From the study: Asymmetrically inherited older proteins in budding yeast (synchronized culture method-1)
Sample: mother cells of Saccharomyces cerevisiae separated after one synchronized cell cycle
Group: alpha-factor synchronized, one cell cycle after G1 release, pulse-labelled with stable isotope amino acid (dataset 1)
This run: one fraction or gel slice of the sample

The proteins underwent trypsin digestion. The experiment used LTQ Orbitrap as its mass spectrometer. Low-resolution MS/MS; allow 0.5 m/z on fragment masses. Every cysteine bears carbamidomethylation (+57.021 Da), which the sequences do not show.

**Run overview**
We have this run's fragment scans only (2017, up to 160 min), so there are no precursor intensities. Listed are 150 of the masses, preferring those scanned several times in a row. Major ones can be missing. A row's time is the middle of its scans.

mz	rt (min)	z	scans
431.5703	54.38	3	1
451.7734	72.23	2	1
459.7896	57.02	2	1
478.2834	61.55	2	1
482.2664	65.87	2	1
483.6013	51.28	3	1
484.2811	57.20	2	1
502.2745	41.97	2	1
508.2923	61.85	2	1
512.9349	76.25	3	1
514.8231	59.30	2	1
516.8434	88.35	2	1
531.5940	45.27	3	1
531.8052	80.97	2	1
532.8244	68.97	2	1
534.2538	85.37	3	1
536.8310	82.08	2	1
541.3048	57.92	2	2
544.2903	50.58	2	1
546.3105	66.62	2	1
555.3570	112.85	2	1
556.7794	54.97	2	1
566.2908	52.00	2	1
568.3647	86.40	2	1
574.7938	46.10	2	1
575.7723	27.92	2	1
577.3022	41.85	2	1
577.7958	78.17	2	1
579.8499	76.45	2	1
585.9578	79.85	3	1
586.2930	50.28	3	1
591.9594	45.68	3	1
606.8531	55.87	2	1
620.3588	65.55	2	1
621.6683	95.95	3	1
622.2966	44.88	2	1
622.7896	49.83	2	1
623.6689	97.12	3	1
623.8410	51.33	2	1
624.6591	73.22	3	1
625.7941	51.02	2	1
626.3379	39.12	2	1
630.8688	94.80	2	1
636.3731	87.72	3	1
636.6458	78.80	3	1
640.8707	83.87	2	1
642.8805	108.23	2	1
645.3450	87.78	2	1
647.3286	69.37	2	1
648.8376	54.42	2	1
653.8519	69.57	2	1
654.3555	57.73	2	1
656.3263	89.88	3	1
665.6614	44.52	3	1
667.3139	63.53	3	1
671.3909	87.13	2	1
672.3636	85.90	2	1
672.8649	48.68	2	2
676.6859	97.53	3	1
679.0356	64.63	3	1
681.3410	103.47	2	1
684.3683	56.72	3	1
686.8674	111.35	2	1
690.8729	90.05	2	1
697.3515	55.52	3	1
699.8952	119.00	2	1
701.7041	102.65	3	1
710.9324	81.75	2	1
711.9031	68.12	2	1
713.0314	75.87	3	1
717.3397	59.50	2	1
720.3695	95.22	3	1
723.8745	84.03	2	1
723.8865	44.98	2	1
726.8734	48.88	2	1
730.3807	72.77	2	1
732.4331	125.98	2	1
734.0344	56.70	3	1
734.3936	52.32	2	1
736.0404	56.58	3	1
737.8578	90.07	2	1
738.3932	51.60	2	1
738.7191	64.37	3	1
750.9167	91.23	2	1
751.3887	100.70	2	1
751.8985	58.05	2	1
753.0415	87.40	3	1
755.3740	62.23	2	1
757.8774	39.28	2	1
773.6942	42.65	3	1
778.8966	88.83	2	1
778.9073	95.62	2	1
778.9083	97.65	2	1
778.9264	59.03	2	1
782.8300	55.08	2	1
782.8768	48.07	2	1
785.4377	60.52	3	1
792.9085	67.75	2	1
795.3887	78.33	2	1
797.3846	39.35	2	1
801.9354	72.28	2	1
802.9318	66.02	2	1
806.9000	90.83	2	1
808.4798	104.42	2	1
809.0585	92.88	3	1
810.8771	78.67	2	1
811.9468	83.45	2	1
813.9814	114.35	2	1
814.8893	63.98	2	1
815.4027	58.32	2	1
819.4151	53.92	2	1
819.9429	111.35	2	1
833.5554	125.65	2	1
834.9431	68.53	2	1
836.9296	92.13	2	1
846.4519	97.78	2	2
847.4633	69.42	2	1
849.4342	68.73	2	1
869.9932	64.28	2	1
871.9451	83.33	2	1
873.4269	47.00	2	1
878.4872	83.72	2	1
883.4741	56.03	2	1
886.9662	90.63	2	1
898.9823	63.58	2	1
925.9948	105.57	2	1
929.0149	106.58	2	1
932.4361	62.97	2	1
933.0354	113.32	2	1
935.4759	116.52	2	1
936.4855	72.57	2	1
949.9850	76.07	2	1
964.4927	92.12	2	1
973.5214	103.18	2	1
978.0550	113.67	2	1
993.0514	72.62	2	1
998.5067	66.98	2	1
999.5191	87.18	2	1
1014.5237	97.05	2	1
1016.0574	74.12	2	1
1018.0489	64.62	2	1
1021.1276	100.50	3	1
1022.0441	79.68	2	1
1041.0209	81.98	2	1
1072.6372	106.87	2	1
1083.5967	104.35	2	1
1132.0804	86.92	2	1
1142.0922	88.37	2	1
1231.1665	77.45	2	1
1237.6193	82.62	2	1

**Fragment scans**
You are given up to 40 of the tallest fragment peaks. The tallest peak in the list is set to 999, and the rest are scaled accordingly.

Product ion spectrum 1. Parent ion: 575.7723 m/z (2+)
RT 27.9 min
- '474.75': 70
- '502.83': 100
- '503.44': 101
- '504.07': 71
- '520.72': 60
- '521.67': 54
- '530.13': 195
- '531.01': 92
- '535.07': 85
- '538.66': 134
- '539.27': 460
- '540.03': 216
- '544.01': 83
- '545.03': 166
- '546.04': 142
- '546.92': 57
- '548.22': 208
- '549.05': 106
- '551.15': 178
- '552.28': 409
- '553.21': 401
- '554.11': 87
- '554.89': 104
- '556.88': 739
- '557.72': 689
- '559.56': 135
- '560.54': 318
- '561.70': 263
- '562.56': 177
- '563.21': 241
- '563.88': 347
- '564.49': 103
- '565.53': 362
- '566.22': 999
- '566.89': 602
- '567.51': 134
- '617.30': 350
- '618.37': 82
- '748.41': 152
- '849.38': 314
Candidates, best first: {"DSVTYTEHAK": "confident"}
From: Histone H4 (HHF1, P02309)
Identified fragments:
- 474.75: y8^2+
- 548.22: b5-H2O
- 566.22: b5
- 566.89: p-H2O^2+
- 748.41: y6
- 849.38: y7

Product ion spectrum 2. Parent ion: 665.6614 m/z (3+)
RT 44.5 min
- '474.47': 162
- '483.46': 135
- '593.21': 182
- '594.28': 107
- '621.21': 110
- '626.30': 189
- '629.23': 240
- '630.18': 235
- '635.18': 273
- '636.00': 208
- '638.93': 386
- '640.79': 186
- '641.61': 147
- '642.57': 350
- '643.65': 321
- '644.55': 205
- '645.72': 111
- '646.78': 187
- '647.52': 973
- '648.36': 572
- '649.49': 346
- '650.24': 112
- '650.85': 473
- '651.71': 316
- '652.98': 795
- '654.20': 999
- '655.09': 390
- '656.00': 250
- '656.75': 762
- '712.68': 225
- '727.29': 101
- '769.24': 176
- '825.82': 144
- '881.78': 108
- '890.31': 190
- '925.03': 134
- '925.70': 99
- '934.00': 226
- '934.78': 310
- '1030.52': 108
Candidates, best first: {"KSEELISQDTHTGASTYK": "confident"}
From: 60S ribosomal export protein NMD3 (NMD3, P38861)
Identified fragments:
- 483.46: y9^2+
- 626.30: y6
- 635.18: b11^2+
- 727.29: y7
- 825.82: y15^2+
- 890.31: y16^2+
- 925.03: b17^2+ or y17-H2O^2+
- 934.00: y17^2+
- 1030.52: b9

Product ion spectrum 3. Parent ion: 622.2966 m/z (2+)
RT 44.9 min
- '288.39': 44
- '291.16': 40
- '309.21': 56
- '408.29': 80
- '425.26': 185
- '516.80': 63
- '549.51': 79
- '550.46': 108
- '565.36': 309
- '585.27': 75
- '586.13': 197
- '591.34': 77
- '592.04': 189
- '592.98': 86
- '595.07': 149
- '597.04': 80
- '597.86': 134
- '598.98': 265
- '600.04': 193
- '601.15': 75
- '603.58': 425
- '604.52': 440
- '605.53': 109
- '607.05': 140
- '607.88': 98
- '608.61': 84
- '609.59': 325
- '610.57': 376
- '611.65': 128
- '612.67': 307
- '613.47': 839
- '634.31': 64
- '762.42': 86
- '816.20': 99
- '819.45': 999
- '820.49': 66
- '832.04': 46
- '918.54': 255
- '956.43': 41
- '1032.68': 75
Candidates, best first: {"NPNVGGACGEIR": "confident"}
From: Chitin synthase 1 (CHS1, P08004)
Identified fragments:
- 288.39: y2
- 309.21: b3-NH3
- 408.29: b4-NH3
- 425.26: b4
- 516.80: y10^2+
- 565.36: y11^2+
- 613.47: p-H2O^2+
- 634.31: y5
- 762.42: y7
- 819.45: y8
- 820.49: y8 iso1
- 918.54: y9
- 956.43: b10
- 1032.68: y10

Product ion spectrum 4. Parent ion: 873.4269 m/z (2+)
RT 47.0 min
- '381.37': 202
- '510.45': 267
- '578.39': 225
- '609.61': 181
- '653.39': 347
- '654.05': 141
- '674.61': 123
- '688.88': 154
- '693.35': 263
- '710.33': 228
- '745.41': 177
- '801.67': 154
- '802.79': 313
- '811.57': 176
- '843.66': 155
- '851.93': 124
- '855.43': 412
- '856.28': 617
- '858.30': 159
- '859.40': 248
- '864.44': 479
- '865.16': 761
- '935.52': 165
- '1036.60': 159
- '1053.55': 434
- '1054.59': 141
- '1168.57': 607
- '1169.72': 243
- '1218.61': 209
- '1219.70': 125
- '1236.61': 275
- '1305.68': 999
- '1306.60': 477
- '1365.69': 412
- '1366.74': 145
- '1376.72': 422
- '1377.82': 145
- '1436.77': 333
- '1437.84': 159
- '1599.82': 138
Candidates, best first: {"AANLAHDNQTTVEAYK": "confident"}
From: Eisosome protein 1 (EIS1, Q05050)
Identified fragments:
- 381.37: y3
- 510.45: y4
- 578.39: b6
- 653.39: y11^2+
- 688.88: y12^2+
- 693.35: b7
- 710.33: y6
- 745.41: y13^2+
- 802.79: y14^2+
- 811.57: y7
- 864.44: p-H2O^2+
- 935.52: b9
- 1036.60: b10 or y9-NH3
- 1053.55: y9
- 1054.59: y9 iso1
- 1168.57: y10
- 1169.72: y10 iso1
- 1218.61: b12-H2O
- 1219.70: b12-H2O iso1
- 1236.61: b12
- 1305.68: y11
- 1306.60: y11 iso1
- 1365.69: b13
- 1366.74: b13 iso1
- 1376.72: y12
- 1377.82: y12 iso1
- 1436.77: b14
- 1437.84: b14 iso1
- 1599.82: b15

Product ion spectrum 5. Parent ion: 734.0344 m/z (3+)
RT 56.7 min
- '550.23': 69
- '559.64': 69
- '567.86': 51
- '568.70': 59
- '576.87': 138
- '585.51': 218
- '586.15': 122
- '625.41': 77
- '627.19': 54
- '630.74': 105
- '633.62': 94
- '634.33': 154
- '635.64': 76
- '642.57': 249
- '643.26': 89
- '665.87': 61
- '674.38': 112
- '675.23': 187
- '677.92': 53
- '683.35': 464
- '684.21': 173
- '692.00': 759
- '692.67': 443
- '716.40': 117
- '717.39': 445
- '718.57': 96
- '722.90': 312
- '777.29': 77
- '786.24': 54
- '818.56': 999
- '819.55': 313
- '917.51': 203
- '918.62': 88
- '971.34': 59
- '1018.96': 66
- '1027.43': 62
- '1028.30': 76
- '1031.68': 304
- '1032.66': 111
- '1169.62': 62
Candidates, best first: {"ISESTHNTNNANVTSADALIK": "confident"}
From: Eukaryotic peptide chain release factor GTP-binding subunit (SUP35, P05453)
Identified fragments:
- 585.51: b11^2+
- 633.62: b12-H2O^2+
- 642.57: b12^2+
- 665.87: y13^2+
- 692.00: b13^2+
- 716.40: y14^2+
- 717.39: y7
- 718.57: y7 iso1
- 786.24: b15^2+
- 818.56: y8
- 819.55: y8 iso1
- 917.51: y9
- 918.62: y9 iso1
- 971.34: b19^2+
- 1027.43: b20^2+
- 1031.68: y10
- 1032.66: y10 iso1
- 1169.62: b11

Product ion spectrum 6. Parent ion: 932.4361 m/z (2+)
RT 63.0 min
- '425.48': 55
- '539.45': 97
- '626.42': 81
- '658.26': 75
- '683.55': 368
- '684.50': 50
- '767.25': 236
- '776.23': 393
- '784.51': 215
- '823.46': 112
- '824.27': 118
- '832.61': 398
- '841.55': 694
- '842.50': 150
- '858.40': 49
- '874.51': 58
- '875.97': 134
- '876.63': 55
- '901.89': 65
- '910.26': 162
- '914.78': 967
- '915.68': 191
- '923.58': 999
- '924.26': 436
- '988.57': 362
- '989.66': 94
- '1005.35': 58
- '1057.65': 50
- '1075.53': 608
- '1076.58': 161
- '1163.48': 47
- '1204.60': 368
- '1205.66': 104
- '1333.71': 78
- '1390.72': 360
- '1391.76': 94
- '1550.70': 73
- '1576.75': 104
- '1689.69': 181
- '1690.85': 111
Candidates, best first: {"LSICGEESFGTGSNHIR": "confident"}
From: Phosphoglucomutase 1 (PGM1, P33401)
Identified fragments:
- 425.48: y3
- 539.45: y4
- 626.42: y5
- 658.26: y12-H2O^2+
- 683.55: y6
- 684.50: y6 iso1
- 776.23: y14^2+
- 784.51: y7
- 823.46: y8-H2O or y15-H2O^2+
- 832.61: y15^2+
- 841.55: y8
- 842.50: y8 iso1
- 858.40: b8-H2O
- 875.97: y16^2+
- 876.63: b8
- 923.58: p-H2O^2+
- 988.57: y9
- 989.66: y9 iso1
- 1005.35: b9-H2O
- 1057.65: y10-H2O
- 1075.53: y10
- 1076.58: y10 iso1
- 1163.48: b11-H2O
- 1204.60: y11
- 1205.66: y11 iso1
- 1333.71: y12
- 1390.72: y13
- 1391.76: y13 iso1
- 1550.70: y14
- 1576.75: b15
- 1689.69: b16
- 1690.85: b16 iso1

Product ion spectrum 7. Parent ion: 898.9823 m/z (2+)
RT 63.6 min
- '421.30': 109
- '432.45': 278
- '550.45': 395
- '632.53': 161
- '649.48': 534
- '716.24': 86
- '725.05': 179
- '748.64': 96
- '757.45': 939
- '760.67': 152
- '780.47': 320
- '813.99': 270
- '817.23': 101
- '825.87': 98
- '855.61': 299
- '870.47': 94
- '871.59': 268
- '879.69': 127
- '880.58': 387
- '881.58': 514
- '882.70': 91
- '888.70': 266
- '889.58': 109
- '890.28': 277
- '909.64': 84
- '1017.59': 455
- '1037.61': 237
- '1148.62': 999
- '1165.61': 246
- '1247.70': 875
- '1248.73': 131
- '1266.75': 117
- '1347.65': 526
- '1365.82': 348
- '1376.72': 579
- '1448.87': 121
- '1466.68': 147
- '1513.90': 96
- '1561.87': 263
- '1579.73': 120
Candidates, best first: {"VAIHEVMEQQTVTIAK": "confident"}
From: DNA replication licensing factor MCM3 (MCM3, P24279)
Identified fragments:
- 421.30: b4
- 432.45: y4
- 550.45: b5
- 632.53: y6
- 649.48: b6
- 748.64: y13-H2O^2+
- 757.45: y13^2+
- 760.67: y7
- 780.47: b7
- 813.99: y14^2+
- 871.59: y8-NH3
- 888.70: y8
- 889.58: y8 iso1
- 890.28: p-H2O^2+
- 909.64: b8
- 1017.59: y9
- 1037.61: b9
- 1148.62: y10
- 1165.61: b10
- 1247.70: y11
- 1266.75: b11
- 1347.65: b12-H2O
- 1365.82: b12
- 1376.72: y12
- 1448.87: b13-H2O
- 1466.68: b13
- 1513.90: y13
- 1561.87: b14-H2O
- 1579.73: b14

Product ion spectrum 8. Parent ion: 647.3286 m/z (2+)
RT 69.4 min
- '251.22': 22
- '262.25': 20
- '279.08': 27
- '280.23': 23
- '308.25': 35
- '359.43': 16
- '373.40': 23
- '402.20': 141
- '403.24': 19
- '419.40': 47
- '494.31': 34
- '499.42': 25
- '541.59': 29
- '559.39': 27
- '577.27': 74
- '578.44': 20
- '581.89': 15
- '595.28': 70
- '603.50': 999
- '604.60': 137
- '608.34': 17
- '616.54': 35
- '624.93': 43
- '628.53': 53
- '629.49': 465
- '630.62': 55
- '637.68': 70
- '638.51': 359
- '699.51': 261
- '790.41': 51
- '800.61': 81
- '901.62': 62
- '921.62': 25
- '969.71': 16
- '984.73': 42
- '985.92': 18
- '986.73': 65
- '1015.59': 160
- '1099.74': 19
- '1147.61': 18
Candidates, best first: {"MFNTTPINIDK": "confident"}
From: 3-hydroxyanthranilate 3,4-dioxygenase (BNA1, P47096)
Identified fragments:
- 251.22: a2
- 262.25: y2
- 279.08: b2
- 494.31: b4
- 499.42: y9-H2O^2+
- 577.27: b5-H2O
- 595.28: b5
- 638.51: p-H2O^2+
- 699.51: y6
- 800.61: y7
- 901.62: y8
- 1015.59: y9
- 1147.61: b10

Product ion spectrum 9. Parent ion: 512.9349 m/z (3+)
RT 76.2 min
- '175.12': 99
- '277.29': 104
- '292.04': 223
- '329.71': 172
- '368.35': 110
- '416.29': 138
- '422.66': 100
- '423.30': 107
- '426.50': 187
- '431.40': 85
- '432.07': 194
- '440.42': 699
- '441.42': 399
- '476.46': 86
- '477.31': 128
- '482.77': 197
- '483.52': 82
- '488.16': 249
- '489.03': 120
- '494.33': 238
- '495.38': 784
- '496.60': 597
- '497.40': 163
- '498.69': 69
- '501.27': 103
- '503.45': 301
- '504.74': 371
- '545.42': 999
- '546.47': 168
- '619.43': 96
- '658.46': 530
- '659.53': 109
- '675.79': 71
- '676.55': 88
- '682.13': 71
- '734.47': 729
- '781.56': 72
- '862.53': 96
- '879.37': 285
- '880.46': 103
Candidates, best first: {"WNHVNDLIEQIR": "confident"}
From: Translation initiation factor eIF2B subunit beta (GCD7, P32502)
Identified fragments:
- 175.12: y1
- 329.71: y5^2+
- 416.29: y3
- 431.40: b7-H2O^2+
- 440.42: b7^2+
- 501.27: y8^2+
- 545.42: y4
- 546.47: y4 iso1
- 658.46: y5
- 659.53: y5 iso1
- 675.79: y11^2+
- 682.13: b11^2+
- 879.37: b7
- 880.46: b7 iso1

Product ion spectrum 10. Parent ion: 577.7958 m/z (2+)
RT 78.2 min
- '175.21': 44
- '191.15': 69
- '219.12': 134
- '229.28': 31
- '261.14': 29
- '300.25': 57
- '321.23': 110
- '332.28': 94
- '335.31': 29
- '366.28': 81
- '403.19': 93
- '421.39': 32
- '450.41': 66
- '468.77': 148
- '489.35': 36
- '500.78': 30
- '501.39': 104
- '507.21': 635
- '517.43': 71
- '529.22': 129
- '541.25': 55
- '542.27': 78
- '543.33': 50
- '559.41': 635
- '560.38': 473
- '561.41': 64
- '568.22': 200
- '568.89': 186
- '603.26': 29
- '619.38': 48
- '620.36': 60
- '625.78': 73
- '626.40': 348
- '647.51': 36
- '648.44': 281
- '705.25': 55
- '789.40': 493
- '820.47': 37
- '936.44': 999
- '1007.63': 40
Candidates, best first: {"FAFYLGDTSK[Label:13C(6)]": "likely"}
From: Saccharopepsin (PEP4, P07267), if the peptide is right
Identified fragments:
- 191.15: a2
- 219.12: b2
- 366.28: b3
- 468.77: y8^2+
- 501.39: a4
- 529.22: b4
- 568.89: p-H2O^2+
- 626.40: y6
- 789.40: y7
- 936.44: y8
- 1007.63: y9

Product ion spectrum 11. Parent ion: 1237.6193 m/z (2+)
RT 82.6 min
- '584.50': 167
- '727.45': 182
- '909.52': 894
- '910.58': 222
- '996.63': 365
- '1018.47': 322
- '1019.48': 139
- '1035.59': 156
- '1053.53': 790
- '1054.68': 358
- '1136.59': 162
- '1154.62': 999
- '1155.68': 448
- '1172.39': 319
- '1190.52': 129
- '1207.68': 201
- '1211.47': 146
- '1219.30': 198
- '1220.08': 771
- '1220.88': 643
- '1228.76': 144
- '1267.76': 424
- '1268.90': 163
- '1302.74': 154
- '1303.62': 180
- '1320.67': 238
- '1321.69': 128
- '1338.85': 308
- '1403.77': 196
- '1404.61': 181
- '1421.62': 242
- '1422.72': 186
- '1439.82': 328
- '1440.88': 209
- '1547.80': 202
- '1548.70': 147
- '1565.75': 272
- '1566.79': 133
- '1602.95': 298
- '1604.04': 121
Candidates, best first: {"QMDQQLQYTALTGSPNNPLVQK": "probable"}
From: Actin-related protein 7 (ARP7, Q12406)
Identified fragments:
- 584.50: y5
- 727.45: b6-NH3
- 909.52: y8
- 910.58: y8 iso1
- 996.63: y9
- 1018.47: b8-NH3
- 1019.48: b8-NH3 iso1
- 1035.59: y10-H2O or b8
- 1053.53: y10
- 1054.68: y10 iso1
- 1136.59: b9 or y11-H2O
- 1154.62: y11
- 1155.68: y11 iso1
- 1190.52: b10-NH3
- 1207.68: b10
- 1228.76: p-H2O^2+
- 1267.76: y12
- 1268.90: y12 iso1
- 1302.74: b11-H2O
- 1303.62: b11-NH3
- 1320.67: b11
- 1321.69: b11 iso1
- 1338.85: y13
- 1403.77: b12-H2O
- 1404.61: b12-H2O iso1
- 1421.62: b12
- 1422.72: b12 iso1
- 1439.82: y14
- 1440.88: y14 iso1
- 1547.80: b14-H2O
- 1565.75: b14
- 1566.79: b14 iso1
- 1602.95: y15
- 1604.04: y15 iso1

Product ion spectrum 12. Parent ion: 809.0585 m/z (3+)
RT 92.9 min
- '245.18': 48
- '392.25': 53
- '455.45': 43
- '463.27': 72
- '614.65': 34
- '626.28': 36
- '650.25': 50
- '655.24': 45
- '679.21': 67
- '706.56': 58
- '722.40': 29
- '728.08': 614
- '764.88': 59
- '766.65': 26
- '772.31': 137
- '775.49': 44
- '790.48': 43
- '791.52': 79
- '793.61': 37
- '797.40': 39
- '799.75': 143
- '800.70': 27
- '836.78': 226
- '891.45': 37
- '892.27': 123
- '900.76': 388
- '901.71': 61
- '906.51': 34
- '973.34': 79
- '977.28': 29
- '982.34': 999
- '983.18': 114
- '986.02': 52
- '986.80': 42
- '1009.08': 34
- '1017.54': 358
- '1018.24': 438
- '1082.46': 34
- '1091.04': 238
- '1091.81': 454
Candidates, best first: {"DEFAYQEMIAHLALNSHPNPK": "confident"}
From: Spermidine synthase SPE3 (SPE3, Q12074)
Identified fragments:
- 245.18: b2
- 392.25: b3
- 455.45: y4
- 463.27: b4
- 614.65: y11^2+
- 626.28: b5
- 706.56: y13^2+
- 728.08: y19^3+ or b19^3+
- 772.31: y14^2+
- 775.49: y7-H2O
- 793.61: y7
- 836.78: y15^2+
- 892.27: y16-NH3^2+
- 900.76: y16^2+
- 906.51: y8
- 982.34: y17^2+
- 986.02: b17^2+
- 1017.54: y18^2+
- 1091.04: y19^2+
- 1091.81: b19^2+

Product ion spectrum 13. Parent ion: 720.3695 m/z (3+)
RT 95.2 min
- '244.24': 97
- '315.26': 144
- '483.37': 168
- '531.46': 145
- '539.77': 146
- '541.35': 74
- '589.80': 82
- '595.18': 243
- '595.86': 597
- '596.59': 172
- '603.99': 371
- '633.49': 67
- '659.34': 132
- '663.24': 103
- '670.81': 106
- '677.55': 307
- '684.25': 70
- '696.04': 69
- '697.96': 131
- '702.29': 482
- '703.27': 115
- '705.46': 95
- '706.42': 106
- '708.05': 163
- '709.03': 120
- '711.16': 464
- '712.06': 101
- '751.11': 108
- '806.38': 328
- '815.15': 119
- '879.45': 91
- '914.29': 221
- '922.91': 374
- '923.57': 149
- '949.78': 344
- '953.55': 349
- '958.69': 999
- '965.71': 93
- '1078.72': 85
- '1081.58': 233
Candidates, best first: {"FPQQHDVLIQFFQESAPK": "confident"}
From: Nucleoporin NUP133 (NUP133, P36161)
Identified fragments:
- 244.24: y2
- 315.26: y3
- 483.37: b8^2+ or b4-H2O
- 531.46: y5 or b9-NH3^2+
- 539.77: b9^2+
- 541.35: y9^2+
- 596.59: y15^3+
- 603.99: b10^2+
- 659.34: y6
- 677.55: b11^2+
- 751.11: b12^2+
- 806.38: y7
- 815.15: b13^2+
- 879.45: b14^2+
- 922.91: b15^2+
- 953.55: y8
- 958.69: b16^2+
- 1078.72: b9
- 1081.58: y9

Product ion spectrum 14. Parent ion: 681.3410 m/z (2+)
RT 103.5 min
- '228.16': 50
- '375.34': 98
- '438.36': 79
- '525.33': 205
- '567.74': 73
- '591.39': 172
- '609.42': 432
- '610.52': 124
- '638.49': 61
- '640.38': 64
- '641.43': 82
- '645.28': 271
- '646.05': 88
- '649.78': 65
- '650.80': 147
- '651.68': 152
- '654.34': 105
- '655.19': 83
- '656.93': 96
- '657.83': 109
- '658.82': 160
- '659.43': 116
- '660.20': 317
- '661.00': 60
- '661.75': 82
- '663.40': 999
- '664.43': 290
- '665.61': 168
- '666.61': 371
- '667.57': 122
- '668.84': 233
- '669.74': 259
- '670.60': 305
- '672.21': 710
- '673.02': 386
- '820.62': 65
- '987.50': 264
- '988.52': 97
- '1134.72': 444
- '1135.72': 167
Candidates, best first: {"NLFSDFLSYQK": "confident"}
From: Meiotic sister-chromatid recombination protein 6, mitochondrial (MSC6, Q08818)
Identified fragments:
- 228.16: b2
- 375.34: b3
- 438.36: y3
- 525.33: y4
- 567.74: y9^2+
- 638.49: y5
- 672.21: p-H2O^2+
- 820.62: b7-NH3
- 987.50: y8
- 988.52: y8 iso1
- 1134.72: y9
- 1135.72: y9 iso1

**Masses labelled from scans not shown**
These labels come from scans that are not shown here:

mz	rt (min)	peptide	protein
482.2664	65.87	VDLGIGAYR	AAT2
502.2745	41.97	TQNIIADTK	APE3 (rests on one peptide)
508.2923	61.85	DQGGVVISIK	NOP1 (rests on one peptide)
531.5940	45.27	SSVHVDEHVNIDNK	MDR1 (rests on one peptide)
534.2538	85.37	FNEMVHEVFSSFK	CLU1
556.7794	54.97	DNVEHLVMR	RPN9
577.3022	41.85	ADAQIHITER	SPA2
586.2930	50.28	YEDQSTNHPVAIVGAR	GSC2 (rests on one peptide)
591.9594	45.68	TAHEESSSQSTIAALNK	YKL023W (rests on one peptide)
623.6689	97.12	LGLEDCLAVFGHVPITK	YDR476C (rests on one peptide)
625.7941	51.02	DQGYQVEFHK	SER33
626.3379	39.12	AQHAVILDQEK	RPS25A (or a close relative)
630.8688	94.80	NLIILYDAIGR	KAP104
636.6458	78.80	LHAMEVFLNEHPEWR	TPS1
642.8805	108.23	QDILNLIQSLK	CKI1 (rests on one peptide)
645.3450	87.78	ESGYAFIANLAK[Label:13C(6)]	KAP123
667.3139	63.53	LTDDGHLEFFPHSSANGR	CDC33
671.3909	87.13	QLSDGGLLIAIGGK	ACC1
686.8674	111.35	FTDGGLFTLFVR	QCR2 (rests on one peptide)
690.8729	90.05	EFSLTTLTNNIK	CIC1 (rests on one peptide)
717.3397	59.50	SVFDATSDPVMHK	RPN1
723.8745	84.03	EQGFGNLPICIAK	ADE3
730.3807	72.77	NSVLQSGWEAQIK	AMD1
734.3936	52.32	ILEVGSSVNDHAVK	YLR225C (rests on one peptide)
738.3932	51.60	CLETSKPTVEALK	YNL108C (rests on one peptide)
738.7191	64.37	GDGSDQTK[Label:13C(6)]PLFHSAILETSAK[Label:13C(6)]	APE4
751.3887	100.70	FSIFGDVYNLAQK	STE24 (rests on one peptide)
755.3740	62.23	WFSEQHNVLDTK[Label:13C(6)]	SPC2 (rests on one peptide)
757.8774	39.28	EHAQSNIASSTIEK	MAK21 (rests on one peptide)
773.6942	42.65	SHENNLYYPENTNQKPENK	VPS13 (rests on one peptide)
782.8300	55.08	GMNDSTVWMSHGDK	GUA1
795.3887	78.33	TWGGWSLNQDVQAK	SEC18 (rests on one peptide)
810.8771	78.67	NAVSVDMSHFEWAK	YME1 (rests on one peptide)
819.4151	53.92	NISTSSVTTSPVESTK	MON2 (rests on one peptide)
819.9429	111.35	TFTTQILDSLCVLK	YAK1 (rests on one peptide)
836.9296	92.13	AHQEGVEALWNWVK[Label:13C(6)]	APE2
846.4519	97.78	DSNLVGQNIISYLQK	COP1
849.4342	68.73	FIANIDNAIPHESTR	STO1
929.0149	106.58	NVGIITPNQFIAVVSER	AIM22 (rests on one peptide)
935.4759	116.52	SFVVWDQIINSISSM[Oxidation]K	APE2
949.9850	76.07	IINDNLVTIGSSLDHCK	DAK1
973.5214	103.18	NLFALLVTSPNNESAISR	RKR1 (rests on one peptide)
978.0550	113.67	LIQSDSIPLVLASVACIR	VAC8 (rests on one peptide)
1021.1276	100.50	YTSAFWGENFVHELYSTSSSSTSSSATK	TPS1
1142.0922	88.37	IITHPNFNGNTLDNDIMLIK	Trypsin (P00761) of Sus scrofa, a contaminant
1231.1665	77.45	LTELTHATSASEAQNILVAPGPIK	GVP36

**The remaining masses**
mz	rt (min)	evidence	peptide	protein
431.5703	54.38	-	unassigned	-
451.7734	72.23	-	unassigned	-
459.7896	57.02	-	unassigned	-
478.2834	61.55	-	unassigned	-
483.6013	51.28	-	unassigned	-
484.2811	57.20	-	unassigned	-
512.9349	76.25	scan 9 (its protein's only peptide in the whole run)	WNHVNDLIEQIR	GCD7 (rests on one peptide)
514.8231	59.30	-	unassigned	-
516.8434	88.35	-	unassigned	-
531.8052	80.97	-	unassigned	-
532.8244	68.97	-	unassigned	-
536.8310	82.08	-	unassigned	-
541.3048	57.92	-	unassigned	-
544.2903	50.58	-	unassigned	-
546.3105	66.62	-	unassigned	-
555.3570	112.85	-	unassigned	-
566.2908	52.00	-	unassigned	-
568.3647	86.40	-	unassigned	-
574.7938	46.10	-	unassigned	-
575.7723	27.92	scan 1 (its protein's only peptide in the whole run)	DSVTYTEHAK	HHF1 (rests on one peptide)
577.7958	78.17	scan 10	FAFYLGDTSK[Label:13C(6)] (uncertain)	PEP4, if the peptide is right
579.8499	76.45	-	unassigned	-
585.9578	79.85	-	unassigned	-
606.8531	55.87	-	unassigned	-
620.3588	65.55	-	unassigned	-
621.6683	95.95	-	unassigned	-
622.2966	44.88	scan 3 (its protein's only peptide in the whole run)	NPNVGGACGEIR	CHS1 (rests on one peptide)
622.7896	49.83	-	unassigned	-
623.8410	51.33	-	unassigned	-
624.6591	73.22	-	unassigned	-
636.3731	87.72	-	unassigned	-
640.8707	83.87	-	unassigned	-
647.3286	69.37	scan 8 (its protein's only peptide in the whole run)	MFNTTPINIDK	BNA1 (rests on one peptide)
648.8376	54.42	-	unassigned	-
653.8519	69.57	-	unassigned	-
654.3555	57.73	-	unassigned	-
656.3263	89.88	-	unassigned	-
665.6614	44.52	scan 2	KSEELISQDTHTGASTYK	NMD3
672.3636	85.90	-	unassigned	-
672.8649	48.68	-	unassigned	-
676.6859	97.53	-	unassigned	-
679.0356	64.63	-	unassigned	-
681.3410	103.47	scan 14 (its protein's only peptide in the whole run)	NLFSDFLSYQK	MSC6 (rests on one peptide)
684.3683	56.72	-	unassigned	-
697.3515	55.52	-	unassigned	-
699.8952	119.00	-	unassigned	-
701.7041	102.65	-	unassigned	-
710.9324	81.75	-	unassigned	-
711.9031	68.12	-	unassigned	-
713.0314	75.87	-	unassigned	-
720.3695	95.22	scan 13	FPQQHDVLIQFFQESAPK	NUP133
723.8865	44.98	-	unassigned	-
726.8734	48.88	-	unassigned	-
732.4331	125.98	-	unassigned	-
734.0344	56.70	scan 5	ISESTHNTNNANVTSADALIK	SUP35
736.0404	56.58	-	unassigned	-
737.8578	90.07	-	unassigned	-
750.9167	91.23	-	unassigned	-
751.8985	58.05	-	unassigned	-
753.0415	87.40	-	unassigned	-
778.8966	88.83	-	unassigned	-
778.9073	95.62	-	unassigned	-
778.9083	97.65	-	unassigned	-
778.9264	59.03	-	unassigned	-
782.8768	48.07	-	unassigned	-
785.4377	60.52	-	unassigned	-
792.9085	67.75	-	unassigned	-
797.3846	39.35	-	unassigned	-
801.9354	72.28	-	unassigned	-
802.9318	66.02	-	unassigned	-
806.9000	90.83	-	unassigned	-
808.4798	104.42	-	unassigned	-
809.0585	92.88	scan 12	DEFAYQEMIAHLALNSHPNPK	SPE3
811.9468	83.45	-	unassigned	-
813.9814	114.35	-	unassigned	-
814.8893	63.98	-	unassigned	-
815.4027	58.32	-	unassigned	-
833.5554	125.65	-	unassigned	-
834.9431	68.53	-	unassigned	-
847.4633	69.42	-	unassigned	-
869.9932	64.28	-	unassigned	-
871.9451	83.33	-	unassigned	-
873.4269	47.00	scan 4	AANLAHDNQTTVEAYK	EIS1
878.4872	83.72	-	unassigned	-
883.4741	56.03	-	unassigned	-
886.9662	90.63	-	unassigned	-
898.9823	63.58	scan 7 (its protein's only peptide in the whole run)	VAIHEVMEQQTVTIAK	MCM3 (rests on one peptide)
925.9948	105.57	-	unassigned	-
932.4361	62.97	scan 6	LSICGEESFGTGSNHIR	PGM1
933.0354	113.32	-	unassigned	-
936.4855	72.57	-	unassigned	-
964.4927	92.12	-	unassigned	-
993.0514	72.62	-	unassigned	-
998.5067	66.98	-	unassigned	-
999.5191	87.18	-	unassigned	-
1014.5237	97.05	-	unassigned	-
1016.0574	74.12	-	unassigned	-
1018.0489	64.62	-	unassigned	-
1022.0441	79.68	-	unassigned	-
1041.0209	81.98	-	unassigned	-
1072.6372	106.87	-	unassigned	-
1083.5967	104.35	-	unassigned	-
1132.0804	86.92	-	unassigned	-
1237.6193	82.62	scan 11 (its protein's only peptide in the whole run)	QMDQQLQYTALTGSPNNPLVQK	ARP7 (rests on one peptide)

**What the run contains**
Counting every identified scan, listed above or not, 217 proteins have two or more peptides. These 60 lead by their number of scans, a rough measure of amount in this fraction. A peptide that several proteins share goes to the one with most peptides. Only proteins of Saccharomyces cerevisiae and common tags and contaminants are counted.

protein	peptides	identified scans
Phosphoglycerate kinase (PGK1, P00560)	4	47
Alcohol dehydrogenase 1 (ADH1, P00330)	3	37
Fructose-bisphosphate aldolase (FBA1, P14540)	4	32
Pyruvate decarboxylase isozyme 1 (PDC1, P06169)	4	30
Heat shock protein SSA1 (SSA1, P10591)	6	24
Glyceraldehyde-3-phosphate dehydrogenase 3 (TDH3, P00359)	3	24
Enolase 2 (ENO2, P00925)	6	18
Pyruvate kinase 1 (CDC19, P00549)	6	14
Fatty acid synthase subunit alpha (FAS2, P19097)	11	12
ATP-dependent molecular chaperone HSC82 (HSC82, P15108) (or a close relative)	5	11
Trypsin (P00761, Sus scrofa), a common contaminant	2	10
S-adenosylmethionine synthase 2 (SAM2, P19358)	5	9
Elongation factor 2 (EFT1, P32324)	7	7
Fatty acid synthase subunit beta (FAS1, P07149)	6	7
Ribosome-associated complex subunit SSZ1 (SSZ1, P38788)	5	7
Glucose-6-phosphate isomerase (PGI1, P12709)	5	7
Phosphoribosylformylglycinamidine synthase (ADE6, P38972)	5	7
Ribosome-associated molecular chaperone SSB2 (SSB2, P40150) (or a close relative)	4	7
Multifunctional protein URA2 (URA2, P07259)	6	6
Cystathionine beta-synthase (CYS4, P32582)	5	6
Saccharopepsin (PEP4, P07267)	5	6
Ketol-acid reductoisomerase, mitochondrial (ILV5, P06168)	5	6
Isoleucine--tRNA ligase, cytoplasmic (ILS1, P09436)	5	6
Protein SCP160 (SCP160, P06105)	5	6
ATP synthase subunit alpha, mitochondrial (ATP1, P07251)	4	6
Protein BMH1 (BMH1, P29311)	4	6
Eukaryotic peptide chain release factor GTP-binding subunit (SUP35, P05453)	3	6
Small ribosomal subunit protein eS25A (RPS25A, Q3E792) (or a close relative)	3	6
Low specificity L-threonine aldolase (GLY1, P37303)	3	6
Acetyl-CoA carboxylase (ACC1, Q00955)	5	5
ATP-dependent 6-phosphofructokinase subunit alpha (PFK1, P16861)	5	5
Protein GVP36 (GVP36, P40531)	5	5
Adenosylhomocysteinase (SAH1, P39954)	5	5
Phosphoglucomutase 1 (PGM1, P33401)	5	5
V-type proton ATPase catalytic subunit A (VMA1, P17255)	5	5
Magnesium-activated aldehyde dehydrogenase, cytosolic (ALD6, P54115)	5	5
ATP synthase subunit beta, mitochondrial (ATP2, P00830)	5	5
Eukaryotic translation initiation factor 3 subunit A (RPG1, P38249)	4	5
Coatomer subunit alpha (COP1, P53622)	4	5
Transposon Ty1-ER1 Gag-Pol polyprotein (TY1B-ER1, Q03612) (or a close relative)	4	5
Elongation factor 3A (YEF3, P16521)	4	5
Non-selective voltage-gated ion channel 1 (POR1, P04840)	4	5
5-methyltetrahydropteroyltriglutamate--homocysteine methyltransferase (MET6, P05694)	4	5
Histidine biosynthesis trifunctional protein (HIS4, P00815)	3	5
Endoplasmic reticulum chaperone BiP (KAR2, P16474)	2	5
Phosphoglycerate mutase 1 (GPM1, P00950)	2	5
Mannose-1-phosphate guanyltransferase (PSA1, P41940)	2	5
Elongation factor 1-alpha (TEF1, P02994)	4	4
Glutamine--tRNA ligase (GLN4, P13188)	4	4
ATP synthase subunit 5, mitochondrial (ATP5, P09457)	4	4
Asparagine synthetase [glutamine-hydrolyzing] 2 (ASN2, P49090)	4	4
eIF-2-alpha kinase activator GCN1 (GCN1, P33892)	4	4
ATP-dependent 6-phosphofructokinase subunit beta (PFK2, P16862)	4	4
Aspartate aminotransferase, cytoplasmic (AAT2, P23542)	4	4
Heat shock protein 104 (HSP104, P31539)	4	4
ATP-dependent RNA helicase DED1 (DED1, P06634)	4	4
Aminopeptidase 2, mitochondrial (APE2, P32454)	4	4
Protein ARG5,6, mitochondrial (ARG5,6, Q01217)	4	4
Nucleolar protein 58 (NOP58, Q12499)	4	4
Trehalose synthase complex regulatory subunit TPS3 (TPS3, P38426)	4	4